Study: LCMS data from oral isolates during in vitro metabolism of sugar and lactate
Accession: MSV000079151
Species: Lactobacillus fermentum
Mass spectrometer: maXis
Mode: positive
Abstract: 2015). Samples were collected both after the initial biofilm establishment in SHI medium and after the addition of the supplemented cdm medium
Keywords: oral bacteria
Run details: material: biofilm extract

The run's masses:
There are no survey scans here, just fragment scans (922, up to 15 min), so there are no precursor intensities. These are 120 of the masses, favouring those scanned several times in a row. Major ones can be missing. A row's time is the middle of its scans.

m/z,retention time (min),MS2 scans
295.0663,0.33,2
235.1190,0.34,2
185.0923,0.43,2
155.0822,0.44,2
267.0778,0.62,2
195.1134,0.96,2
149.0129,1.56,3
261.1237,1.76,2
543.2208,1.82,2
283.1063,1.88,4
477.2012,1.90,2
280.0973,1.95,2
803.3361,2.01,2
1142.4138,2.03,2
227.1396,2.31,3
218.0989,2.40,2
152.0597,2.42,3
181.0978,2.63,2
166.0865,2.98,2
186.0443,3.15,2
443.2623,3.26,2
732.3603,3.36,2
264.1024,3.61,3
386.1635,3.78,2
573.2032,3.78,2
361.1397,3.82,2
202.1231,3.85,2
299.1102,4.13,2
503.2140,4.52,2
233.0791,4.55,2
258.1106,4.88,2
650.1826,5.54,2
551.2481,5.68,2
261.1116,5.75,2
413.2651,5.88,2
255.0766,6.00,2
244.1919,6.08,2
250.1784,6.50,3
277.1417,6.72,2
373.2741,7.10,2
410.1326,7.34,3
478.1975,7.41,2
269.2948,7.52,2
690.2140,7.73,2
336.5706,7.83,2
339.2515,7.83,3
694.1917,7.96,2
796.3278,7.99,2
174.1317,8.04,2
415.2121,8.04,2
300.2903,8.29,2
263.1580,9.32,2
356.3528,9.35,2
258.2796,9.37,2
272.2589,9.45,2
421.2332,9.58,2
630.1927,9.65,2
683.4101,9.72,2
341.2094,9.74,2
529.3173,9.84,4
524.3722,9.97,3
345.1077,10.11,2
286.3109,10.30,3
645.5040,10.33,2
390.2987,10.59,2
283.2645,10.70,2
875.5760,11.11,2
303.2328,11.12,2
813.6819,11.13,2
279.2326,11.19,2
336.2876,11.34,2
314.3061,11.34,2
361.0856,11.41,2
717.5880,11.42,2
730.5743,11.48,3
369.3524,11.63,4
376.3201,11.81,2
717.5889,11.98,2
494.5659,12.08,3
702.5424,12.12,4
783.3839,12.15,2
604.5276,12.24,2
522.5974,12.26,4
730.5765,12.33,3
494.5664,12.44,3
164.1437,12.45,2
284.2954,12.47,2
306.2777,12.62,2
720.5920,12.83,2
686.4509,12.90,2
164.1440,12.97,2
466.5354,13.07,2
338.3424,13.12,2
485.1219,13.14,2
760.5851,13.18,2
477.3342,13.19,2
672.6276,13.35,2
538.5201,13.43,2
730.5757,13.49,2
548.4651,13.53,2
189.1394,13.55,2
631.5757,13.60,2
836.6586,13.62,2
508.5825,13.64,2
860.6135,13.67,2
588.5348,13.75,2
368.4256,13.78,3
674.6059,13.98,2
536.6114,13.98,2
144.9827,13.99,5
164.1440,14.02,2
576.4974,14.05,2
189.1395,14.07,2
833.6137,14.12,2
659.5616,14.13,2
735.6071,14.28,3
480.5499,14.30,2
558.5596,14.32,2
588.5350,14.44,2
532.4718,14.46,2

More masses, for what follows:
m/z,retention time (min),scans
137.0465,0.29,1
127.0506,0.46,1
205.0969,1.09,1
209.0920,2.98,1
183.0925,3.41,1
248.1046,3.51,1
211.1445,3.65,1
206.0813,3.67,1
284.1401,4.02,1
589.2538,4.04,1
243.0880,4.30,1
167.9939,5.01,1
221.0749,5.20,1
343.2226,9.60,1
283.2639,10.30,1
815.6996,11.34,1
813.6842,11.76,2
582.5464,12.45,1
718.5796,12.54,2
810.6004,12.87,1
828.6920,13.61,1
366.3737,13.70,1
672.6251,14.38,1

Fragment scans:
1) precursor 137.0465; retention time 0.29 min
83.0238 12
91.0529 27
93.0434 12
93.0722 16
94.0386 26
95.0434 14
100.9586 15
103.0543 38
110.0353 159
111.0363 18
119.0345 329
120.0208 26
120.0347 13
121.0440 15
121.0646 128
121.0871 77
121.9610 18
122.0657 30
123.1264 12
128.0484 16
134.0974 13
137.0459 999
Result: [M+H]+ of C5H4N4O, probably Hypoxanthine, Oc1ncnc2nc[nH]c12.
Assigned peaks:
  137.0459 C5H5N4O+ precursor
  119.0345 C5H3N4+ (loss of H2O)
  110.0353 C4H4N3O+ (loss of HCN)
  94.0386 C4H4N3+ (loss of HNCO)
Ranked candidates for C5H4N4O [M+H]+:
  77% Hypoxanthine, Oc1ncnc2nc[nH]c12
  5% Allopurinol, Oc1ncnc2n[nH]cc12
  18% none of these

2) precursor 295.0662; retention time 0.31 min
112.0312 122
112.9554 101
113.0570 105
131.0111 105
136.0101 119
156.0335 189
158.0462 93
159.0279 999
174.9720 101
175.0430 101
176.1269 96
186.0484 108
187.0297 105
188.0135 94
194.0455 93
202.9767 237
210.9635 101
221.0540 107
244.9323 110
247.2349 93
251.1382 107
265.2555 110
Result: Comes out with scan 1, and together they fit one molecule, C5H4N4O, as [M+H]+ there and [2M+Na]+ here. [2M+Na]+ of C5H4N4O, probably Hypoxanthine, Oc1ncnc2nc[nH]c12. This ion alone may not settle the call.
Assigned peaks:
  194.0455 C8H5N5Na+ (loss of C2H3N3O2)
  158.0462 C7H4N5+ (loss of C3H4N3NaO2)

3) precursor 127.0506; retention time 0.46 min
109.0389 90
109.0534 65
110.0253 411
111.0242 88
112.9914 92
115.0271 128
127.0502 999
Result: [M+H]+ of C5H6N2O2; best candidate, uncertain: Thymine, Cc1cnc(O)nc1O.
Assigned peaks:
  127.0502 C5H7N2O2+ precursor
  110.0253 C5H4NO2+ (loss of NH3)
  109.0389 C5H5N2O+ (loss of H2O)
Ranked candidates for C5H6N2O2 [M+H]+:
  61% Thymine, Cc1cnc(O)nc1O
  3% 6-methyl-1H-pyrimidine-2,4-dione, Cc1cc(=O)[nH]c(=O)[nH]1
  36% none of these

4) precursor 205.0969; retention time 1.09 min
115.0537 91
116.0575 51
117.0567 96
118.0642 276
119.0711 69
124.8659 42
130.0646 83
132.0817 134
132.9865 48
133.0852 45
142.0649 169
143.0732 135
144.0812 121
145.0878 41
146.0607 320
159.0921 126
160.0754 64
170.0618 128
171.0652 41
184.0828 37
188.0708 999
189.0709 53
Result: Level 3: C11H12N2O2 | [M+H]+ | Tryptophan or isomer | NC(Cc1c[nH]c2ccccc12)C(=O)O. Compound class: Indoles and derivatives.
Assigned peaks:
  188.0708 C11H10NO2+ (loss of NH3)
  159.0921 C10H11N2+ (loss of CH2O2)
  146.0607 C9H8NO+ (loss of C2H5NO)
  144.0812 C10H10N+ (loss of CH3NO2)
  142.0649 C10H8N+ (loss of CH5NO2)
  132.0817 C9H10N+ (loss of C2H3NO2)
  130.0646 C9H8N+ (loss of C2H5NO2)
  118.0642 C8H8N+ (loss of C3H5NO2)
  115.0537 C9H7+ (loss of C2H6N2O2)

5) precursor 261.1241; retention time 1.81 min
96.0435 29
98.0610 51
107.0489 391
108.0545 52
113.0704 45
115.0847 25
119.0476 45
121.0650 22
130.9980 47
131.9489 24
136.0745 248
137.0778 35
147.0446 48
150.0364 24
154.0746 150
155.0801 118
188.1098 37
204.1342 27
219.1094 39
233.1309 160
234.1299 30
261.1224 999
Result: [M+H]+ of C14H16N2O3; probably cyclo(tyrosyl-prolyl), O=C1NC(Cc2ccc(O)cc2)C(=O)N2CCCC12 or a near isomer. Class: Carboxylic acids and derivatives.
Assigned peaks:
  261.1224 C14H17N2O3+ precursor
  155.0801 C7H11N2O2+ (loss of C7H6O)
  147.0446 C9H7O2+ (loss of C5H10N2O)
  136.0745 C8H10NO+ (loss of C6H7NO2)
  121.0650 C8H9O+ (loss of C6H8N2O2)
  119.0476 C8H7O+ (loss of C6H10N2O2)
  115.0847 C5H11N2O+ (loss of C9H6O2)
  113.0704 C5H9N2O+ (loss of C9H8O2)
  107.0489 C7H7O+ (loss of C7H10N2O2)
  98.0610 C5H8NO+ (loss of C9H9NO2)
  96.0435 C5H6NO+ (loss of C9H11NO2)

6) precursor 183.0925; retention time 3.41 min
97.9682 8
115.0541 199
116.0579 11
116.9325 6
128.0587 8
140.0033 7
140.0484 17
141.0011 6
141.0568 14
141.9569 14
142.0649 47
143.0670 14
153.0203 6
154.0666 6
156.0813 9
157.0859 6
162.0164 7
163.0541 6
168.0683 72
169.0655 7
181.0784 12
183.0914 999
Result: [M+H]+ of C12H10N2, probably Harman, Cc1nccc2c1[nH]c1ccccc12. Class: Harmala alkaloids.
Assigned peaks:
  183.0914 C12H11N2+ precursor
  156.0813 C11H10N+ (loss of HCN)
  142.0649 C10H8N+ (loss of C2H3N)
  140.0484 C10H6N+ (loss of C2H5N)
  115.0541 C9H7+ (loss of C3H4N2)
Ranked candidates for C12H10N2 [M+H]+:
  88% Harman, Cc1nccc2c1[nH]c1ccccc12
  12% none of these

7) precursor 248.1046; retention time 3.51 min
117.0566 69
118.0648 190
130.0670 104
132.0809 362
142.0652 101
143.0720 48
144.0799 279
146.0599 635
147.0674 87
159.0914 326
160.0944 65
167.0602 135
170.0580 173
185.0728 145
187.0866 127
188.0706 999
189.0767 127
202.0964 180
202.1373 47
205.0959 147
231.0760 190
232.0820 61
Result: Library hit: NC(=O)NC(Cc1c[nH]c2ccccc12)C(=O)O; C12H13N3O3; [M+H]+.
Assigned peaks:
  231.0760 C12H11N2O3+ (loss of NH3)
  205.0959 C11H13N2O2+ (loss of HNCO)
  202.0964 C11H12N3O+ (loss of CH2O2)
  188.0706 C11H10NO2+ (piece *C(Cc1c[nH]c2ccccc12)C(=O)O)
  187.0866 C11H11N2O+ (loss of CH3NO2)
  170.0580 C11H8NO+ (loss of CH6N2O2)
  167.0602 C11H7N2+
  159.0914 C10H11N2+ tryptophan immonium
  146.0599 C9H8NO+ (loss of C3H6N2O2)
  144.0799 C10H10N+ (loss of C2H4N2O3)
  142.0652 C10H8N+ (loss of C2H6N2O3)
  132.0809 C9H10N+ (piece *Cc1c[nH]c2ccccc12)
  118.0648 C8H8N+ (piece *c1c[nH]c2ccccc12)

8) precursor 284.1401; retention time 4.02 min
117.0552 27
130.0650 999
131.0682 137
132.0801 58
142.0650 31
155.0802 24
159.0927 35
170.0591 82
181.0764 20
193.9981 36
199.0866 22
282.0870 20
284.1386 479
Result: Formula C16H17N3O2, ion [M+H]+. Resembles cyclo(L-Trp-L-Pro) (O=C1NC(Cc2c[nH]c3ccccc23)C(=O)N2CCCC12) but not peak for peak; possibly an isomer.
Assigned peaks:
  284.1386 C16H18N3O2+ precursor
  170.0591 C11H8NO+ (loss of C5H10N2O)
  159.0927 C10H11N2+ (loss of C6H7NO2)
  155.0802 C7H11N2O2+ (loss of C9H7N)
  132.0801 C9H10N+ (loss of C7H8N2O2)
  130.0650 C9H8N+ (loss of C7H10N2O2)

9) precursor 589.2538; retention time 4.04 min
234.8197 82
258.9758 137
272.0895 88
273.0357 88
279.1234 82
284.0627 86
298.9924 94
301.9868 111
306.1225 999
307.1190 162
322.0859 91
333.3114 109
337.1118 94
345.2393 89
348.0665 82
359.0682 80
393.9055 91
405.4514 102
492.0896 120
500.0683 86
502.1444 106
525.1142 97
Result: Elutes with scan 8, and the two masses fit one molecule, C16H17N3O2, as [M+H]+ there and [2M+Na]+ here. cyclo(L-Trp-L-Pro), O=C1NC(Cc2c[nH]c3ccccc23)C(=O)N2CCCC12 or a close isomer (C16H17N3O2, [2M+Na]+). Class: Carboxylic acids and derivatives. This ion alone may not settle the call.
Assigned peaks:
  502.1444 C27H21N5NaO4+ (loss of C5H13N)
  337.1118 C17H18N2NaO4+

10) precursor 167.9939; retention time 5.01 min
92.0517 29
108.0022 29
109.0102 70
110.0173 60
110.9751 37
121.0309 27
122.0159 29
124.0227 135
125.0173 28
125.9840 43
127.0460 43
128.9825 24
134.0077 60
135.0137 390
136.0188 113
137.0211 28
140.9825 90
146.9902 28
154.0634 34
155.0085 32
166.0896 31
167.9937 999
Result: [M+H]+ of C7H5NS2, probably 2-Mercaptobenzothiazole, Sc1nc2ccccc2s1. Class: Benzothiazoles. A better scan would help confirm this.
Assigned peaks:
  167.9937 C7H6NS2+ precursor
  140.9825 C6H5S2+ (loss of HCN)
  128.9825 C5H5S2+ (loss of C2HN)
  124.0227 C6H6NS+ (loss of CS)
  109.0102 C6H5S+ (loss of CHNS)
Ranked candidates for C7H5NS2 [M+H]+:
  81% 2-Mercaptobenzothiazole, Sc1nc2ccccc2s1
  19% none of these

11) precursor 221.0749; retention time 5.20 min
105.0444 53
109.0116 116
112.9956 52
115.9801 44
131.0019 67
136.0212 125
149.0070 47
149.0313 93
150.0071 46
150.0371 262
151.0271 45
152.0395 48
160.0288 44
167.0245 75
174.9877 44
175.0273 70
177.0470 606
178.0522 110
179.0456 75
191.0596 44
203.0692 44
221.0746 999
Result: [M+H]+ of C11H12N2OS, probably 2-(4-Morpholinyl)benzothiazole, c1ccc2sc(N3CCOCC3)nc2c1. Class: Benzothiazoles.
Assigned peaks:
  221.0746 C11H13N2OS+ precursor
  177.0470 C9H9N2S+ (loss of C2H4O)
  150.0371 C8H8NS+ (loss of C3H5NO)
  149.0070 C8H5OS+ (loss of C3H8N2)
  136.0212 C7H6NS+ (piece *c1nc2ccccc2s1)
  109.0116 C6H5S+ (loss of C5H8N2O)
  105.0444 C6H5N2+ (loss of C5H8OS)
Ranked candidates for C11H12N2OS [M+H]+:
  82% 2-(4-Morpholinyl)benzothiazole, c1ccc2sc(N3CCOCC3)nc2c1
  4% 4-(1,2-benzothiazol-3-yl)morpholine, c1ccc2c(N3CCOCC3)nsc2c1
  14% none of these

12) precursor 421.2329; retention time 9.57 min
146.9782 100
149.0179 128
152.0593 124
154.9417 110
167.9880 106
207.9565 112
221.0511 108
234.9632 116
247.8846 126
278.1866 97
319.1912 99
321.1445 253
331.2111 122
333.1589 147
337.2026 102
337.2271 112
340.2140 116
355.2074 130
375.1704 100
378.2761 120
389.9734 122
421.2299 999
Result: [M+Na]+ of C18H39O7P; best candidate, uncertain: Tri(butoxyethyl)phosphate, CCCCOCCOP(=O)(OCCOCCCC)OCCOCCCC.

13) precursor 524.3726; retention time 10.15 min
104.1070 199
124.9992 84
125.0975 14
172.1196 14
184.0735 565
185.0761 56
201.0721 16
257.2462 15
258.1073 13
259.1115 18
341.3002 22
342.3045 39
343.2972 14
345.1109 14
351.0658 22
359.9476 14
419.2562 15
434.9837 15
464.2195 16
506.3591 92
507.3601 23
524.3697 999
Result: Lipid: LPC 18:0 (C26H54NO7P, [M+H]+). Branching and the place of the chain on the backbone are not determined.
Assigned peaks:
  524.3697 C26H55NO7P+ precursor
  506.3591 C26H53NO6P+ (loss of H2O)
  124.9992 C2H6O4P+
  104.1070 C5H14NO+

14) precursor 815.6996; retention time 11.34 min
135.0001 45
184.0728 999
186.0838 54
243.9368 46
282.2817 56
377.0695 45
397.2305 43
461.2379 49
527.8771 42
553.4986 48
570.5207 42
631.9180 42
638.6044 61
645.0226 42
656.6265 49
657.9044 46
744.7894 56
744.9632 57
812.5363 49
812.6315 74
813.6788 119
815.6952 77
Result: Lipid: SM 42:1;O2 (C47H95N2O6P, [M+H]+). Only the total of carbons and double bonds is known.
Assigned peaks:
  815.6952 C47H96N2O6P+ precursor
  282.2817 C18H36NO+
  184.0728 C5H15NO4P+

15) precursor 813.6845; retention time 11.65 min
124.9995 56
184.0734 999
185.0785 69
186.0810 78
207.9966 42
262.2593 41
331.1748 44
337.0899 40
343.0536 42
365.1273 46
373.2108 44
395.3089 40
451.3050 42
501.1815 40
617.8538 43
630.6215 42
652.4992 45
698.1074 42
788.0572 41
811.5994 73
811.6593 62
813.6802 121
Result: sphingomyelin; SM 42:2;O2; C47H93N2O6P; [M+H]+.
Assigned peaks:
  813.6802 C47H94N2O6P+ precursor
  331.1748 C15H28N2O4P+

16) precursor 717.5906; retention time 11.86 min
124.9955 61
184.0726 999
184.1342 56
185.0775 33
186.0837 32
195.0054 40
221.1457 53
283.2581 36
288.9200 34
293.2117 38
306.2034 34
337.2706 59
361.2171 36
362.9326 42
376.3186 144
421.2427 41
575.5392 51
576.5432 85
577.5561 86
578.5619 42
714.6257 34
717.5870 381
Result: Fragments are those of a sphingomyelin. Mass fits SM 35:1;O2, C40H81N2O6P, as [M+H]+.
Assigned peaks:
  717.5870 C40H82N2O6P+ precursor
  576.5432 C34H75NO3P+ (loss of C6H7NO3)
  421.2427 C19H38N2O6P+
  376.3186 C24H42NO2+
  184.1342 C10H18NO2+
  184.0726 C5H15NO4P+

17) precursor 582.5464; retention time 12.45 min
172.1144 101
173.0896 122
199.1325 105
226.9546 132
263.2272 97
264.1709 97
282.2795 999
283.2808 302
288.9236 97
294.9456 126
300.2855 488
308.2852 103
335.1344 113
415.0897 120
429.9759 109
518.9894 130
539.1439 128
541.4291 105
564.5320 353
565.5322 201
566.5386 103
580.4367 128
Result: Probably Cer 36:1;O3, C36H71NO4, as [M+H]+.

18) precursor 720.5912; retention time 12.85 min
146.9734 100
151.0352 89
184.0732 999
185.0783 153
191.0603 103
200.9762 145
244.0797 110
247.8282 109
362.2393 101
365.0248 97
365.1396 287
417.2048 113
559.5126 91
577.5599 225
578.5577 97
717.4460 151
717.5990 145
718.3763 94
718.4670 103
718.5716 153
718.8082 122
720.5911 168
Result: Lipid: PC O-32:0 (C40H82NO7P, [M+H]+). Sum composition; the individual chains are not resolved.
Assigned peaks:
  720.5911 C40H83NO7P+ precursor
  577.5599 C38H73O3+
  559.5126 C37H67O3+

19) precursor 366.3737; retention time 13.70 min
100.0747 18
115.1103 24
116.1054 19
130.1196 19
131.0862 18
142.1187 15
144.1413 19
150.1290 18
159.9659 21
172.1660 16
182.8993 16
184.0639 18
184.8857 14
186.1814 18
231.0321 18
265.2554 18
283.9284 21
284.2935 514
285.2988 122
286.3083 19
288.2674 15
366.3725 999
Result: [M+H]+ of C24H47NO; probably N-cyclohexyloctadecanamide, CCCCCCCCCCCCCCCCCC(=O)NC1CCCCC1 or a near isomer.
Assigned peaks:
  366.3725 C24H48NO+ precursor
  284.2935 C18H38NO+ (loss of C6H10)
  115.1103 C7H15O+

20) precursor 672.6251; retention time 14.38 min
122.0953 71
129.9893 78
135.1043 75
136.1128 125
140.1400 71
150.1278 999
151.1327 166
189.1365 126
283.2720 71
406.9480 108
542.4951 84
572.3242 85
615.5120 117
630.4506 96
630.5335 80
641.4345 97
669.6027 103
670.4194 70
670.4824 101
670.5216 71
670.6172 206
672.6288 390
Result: A weak lead: Cer 42:1;O2, C42H83NO3, [M+Na]+. This ion alone may not settle the call.
Assigned peaks:
  672.6288 C42H83NNaO3+ precursor
  542.4951 C34H65NNaO2+ (loss of C8H18O)
  150.1278 C10H16N+
  136.1128 C9H14N+

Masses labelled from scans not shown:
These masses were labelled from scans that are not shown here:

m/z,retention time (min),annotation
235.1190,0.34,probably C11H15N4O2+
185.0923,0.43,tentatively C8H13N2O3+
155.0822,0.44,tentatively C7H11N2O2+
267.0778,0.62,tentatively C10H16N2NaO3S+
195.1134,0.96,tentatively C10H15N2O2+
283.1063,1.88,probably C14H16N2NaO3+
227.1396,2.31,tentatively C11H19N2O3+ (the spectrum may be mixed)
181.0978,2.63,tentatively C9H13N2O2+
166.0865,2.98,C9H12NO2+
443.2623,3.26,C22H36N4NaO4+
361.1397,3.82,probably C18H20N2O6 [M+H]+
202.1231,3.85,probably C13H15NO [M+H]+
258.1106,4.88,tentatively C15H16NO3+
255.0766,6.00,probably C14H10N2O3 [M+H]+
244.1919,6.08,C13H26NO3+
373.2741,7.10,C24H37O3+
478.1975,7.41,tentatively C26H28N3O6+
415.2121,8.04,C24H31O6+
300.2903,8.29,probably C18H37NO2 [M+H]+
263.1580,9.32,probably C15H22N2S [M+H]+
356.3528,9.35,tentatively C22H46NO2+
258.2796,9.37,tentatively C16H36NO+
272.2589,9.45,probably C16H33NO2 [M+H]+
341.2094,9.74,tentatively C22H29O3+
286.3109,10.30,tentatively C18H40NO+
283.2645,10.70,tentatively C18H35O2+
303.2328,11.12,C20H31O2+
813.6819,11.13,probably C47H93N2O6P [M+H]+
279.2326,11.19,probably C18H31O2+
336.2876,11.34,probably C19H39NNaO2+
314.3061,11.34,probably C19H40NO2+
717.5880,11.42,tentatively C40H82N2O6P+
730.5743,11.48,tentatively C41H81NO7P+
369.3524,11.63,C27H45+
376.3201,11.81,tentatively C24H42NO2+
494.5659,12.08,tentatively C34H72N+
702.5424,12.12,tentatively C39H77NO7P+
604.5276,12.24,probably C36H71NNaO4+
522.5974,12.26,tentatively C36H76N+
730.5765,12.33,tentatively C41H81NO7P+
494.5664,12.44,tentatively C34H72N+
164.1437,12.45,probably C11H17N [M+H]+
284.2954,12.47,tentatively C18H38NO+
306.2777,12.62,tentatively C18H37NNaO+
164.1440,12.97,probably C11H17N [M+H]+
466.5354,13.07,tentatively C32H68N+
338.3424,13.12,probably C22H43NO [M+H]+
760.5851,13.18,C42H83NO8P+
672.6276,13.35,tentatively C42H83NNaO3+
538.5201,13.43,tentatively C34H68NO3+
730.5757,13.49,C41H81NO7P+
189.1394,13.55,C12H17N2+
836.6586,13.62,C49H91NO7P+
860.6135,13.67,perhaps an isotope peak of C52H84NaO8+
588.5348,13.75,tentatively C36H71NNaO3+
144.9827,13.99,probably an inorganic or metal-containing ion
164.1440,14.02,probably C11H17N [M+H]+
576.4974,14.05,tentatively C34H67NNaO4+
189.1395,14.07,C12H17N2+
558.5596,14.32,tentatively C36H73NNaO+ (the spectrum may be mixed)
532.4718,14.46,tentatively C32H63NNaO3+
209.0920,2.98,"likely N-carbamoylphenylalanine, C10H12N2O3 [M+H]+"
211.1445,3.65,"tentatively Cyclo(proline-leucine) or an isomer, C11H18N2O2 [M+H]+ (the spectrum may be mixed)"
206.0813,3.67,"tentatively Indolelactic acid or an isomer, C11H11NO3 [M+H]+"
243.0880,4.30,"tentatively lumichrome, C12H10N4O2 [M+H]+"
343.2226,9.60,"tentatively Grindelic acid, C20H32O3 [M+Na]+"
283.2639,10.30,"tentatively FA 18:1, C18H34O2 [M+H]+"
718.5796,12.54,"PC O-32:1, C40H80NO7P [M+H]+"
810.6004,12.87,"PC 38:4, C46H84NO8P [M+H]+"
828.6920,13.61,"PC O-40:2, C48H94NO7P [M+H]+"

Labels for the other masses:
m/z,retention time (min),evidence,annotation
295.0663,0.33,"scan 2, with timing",probably [2M+Na]+ of the molecule that gives 137.0465 (likely Hypoxanthine)
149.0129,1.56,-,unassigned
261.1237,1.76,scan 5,"likely cyclo(tyrosyl-prolyl) or an isomer, C14H16N2O3 [M+H]+"
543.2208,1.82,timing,probably [2M+Na]+ of the molecule that gives 261.1237 (likely cyclo(tyrosyl-prolyl) or an isomer)
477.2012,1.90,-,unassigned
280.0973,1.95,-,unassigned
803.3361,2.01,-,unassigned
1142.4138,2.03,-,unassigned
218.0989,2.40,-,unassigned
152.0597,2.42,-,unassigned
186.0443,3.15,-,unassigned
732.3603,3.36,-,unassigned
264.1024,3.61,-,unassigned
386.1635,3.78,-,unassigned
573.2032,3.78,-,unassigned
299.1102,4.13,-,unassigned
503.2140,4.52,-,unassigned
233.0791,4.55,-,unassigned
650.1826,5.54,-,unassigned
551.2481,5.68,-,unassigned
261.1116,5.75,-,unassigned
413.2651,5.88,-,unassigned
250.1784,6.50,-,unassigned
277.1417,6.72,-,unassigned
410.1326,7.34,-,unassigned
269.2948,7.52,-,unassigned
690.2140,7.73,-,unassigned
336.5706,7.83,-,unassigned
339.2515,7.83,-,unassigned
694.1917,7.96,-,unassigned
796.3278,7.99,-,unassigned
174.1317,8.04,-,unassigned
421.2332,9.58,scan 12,"tentatively Tri(butoxyethyl)phosphate, C18H39O7P [M+Na]+, usually a lab contaminant"
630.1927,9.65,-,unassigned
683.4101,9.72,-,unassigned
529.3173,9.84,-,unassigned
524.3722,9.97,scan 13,"LPC 18:0, C26H54NO7P [M+H]+"
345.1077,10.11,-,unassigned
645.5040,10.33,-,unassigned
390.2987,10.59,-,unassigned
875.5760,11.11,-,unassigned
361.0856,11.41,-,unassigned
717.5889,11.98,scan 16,"SM 35:1;O2, C40H81N2O6P [M+H]+"
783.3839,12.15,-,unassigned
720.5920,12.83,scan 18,"PC O-32:0, C40H82NO7P [M+H]+"
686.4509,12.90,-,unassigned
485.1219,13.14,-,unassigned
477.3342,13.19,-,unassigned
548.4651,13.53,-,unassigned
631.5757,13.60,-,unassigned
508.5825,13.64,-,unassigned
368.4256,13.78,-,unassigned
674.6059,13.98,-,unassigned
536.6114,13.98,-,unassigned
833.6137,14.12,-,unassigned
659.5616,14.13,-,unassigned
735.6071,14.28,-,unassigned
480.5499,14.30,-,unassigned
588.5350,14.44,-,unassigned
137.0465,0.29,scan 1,"likely Hypoxanthine, C5H4N4O [M+H]+"
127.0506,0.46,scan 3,"tentatively Thymine, C5H6N2O2 [M+H]+"
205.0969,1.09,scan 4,"tentatively Tryptophan or an isomer, C11H12N2O2 [M+H]+"
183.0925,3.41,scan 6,"likely Harman, C12H10N2 [M+H]+"
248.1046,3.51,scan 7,"putatively NC(=O)NC(Cc1c[nH]c2ccccc12)C(=O)O, C12H13N3O3 [M+H]+"
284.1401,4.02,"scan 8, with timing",probably [M+H]+ of the molecule that gives 589.2538 (likely cyclo(L-Trp-L-Pro) or an isomer)
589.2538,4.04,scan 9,"likely cyclo(L-Trp-L-Pro) or an isomer, C16H17N3O2 [2M+Na]+"
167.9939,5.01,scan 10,"likely 2-Mercaptobenzothiazole, C7H5NS2 [M+H]+, usually a lab contaminant"
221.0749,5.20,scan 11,"likely 2-(4-Morpholinyl)benzothiazole, C11H12N2OS [M+H]+, usually a lab contaminant"
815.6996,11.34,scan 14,"SM 42:1;O2, C47H95N2O6P [M+H]+"
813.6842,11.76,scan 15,"SM 42:2;O2, C47H93N2O6P [M+H]+"
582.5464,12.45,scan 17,"likely Cer 36:1;O3, C36H71NO4 [M+H]+"
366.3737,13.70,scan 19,"likely N-cyclohexyloctadecanamide or an isomer, C24H47NO [M+H]+, usually a lab contaminant"
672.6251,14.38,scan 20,"tentatively Cer 42:1;O2, C42H83NO3 [M+Na]+"

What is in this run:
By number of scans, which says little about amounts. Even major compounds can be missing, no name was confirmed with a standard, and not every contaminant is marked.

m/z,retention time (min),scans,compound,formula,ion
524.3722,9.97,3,LPC 18:0,C26H54NO7P,[M+H]+
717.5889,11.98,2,SM 35:1;O2,C40H81N2O6P,[M+H]+
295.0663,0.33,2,likely Hypoxanthine,C5H4N4O,probably [2M+Na]+
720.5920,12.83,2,PC O-32:0,C40H82NO7P,[M+H]+
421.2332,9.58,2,"tentatively Tri(butoxyethyl)phosphate, usually a lab contaminant",C18H39O7P,[M+Na]+
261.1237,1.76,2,likely cyclo(tyrosyl-prolyl) or an isomer,C14H16N2O3,[M+H]+
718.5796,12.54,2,PC O-32:1,C40H80NO7P,[M+H]+
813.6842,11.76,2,SM 42:2;O2,C47H93N2O6P,[M+H]+
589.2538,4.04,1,likely cyclo(L-Trp-L-Pro) or an isomer,C16H17N3O2,[2M+Na]+
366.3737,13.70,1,"likely N-cyclohexyloctadecanamide or an isomer, usually a lab contaminant",C24H47NO,[M+H]+
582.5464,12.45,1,likely Cer 36:1;O3,C36H71NO4,[M+H]+
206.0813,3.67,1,tentatively Indolelactic acid or an isomer,C11H11NO3,[M+H]+
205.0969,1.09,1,tentatively Tryptophan or an isomer,C11H12N2O2,[M+H]+
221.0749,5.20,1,"likely 2-(4-Morpholinyl)benzothiazole, usually a lab contaminant",C11H12N2OS,[M+H]+
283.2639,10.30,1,tentatively FA 18:1,C18H34O2,[M+H]+
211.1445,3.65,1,tentatively Cyclo(proline-leucine) or an isomer (the spectrum may be mixed),C11H18N2O2,[M+H]+
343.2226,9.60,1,tentatively Grindelic acid,C20H32O3,[M+Na]+
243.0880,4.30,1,tentatively lumichrome,C12H10N4O2,[M+H]+
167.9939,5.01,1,"likely 2-Mercaptobenzothiazole, usually a lab contaminant",C7H5NS2,[M+H]+
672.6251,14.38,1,tentatively Cer 42:1;O2,C42H83NO3,[M+Na]+
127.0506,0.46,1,tentatively Thymine,C5H6N2O2,[M+H]+
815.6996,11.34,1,SM 42:1;O2,C47H95N2O6P,[M+H]+
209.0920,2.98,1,likely N-carbamoylphenylalanine,C10H12N2O3,[M+H]+
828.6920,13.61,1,PC O-40:2,C48H94NO7P,[M+H]+
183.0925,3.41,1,likely Harman,C12H10N2,[M+H]+
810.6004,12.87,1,PC 38:4,C46H84NO8P,[M+H]+
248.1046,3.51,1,putatively NC(=O)NC(Cc1c[nH]c2ccccc12)C(=O)O,C12H13N3O3,[M+H]+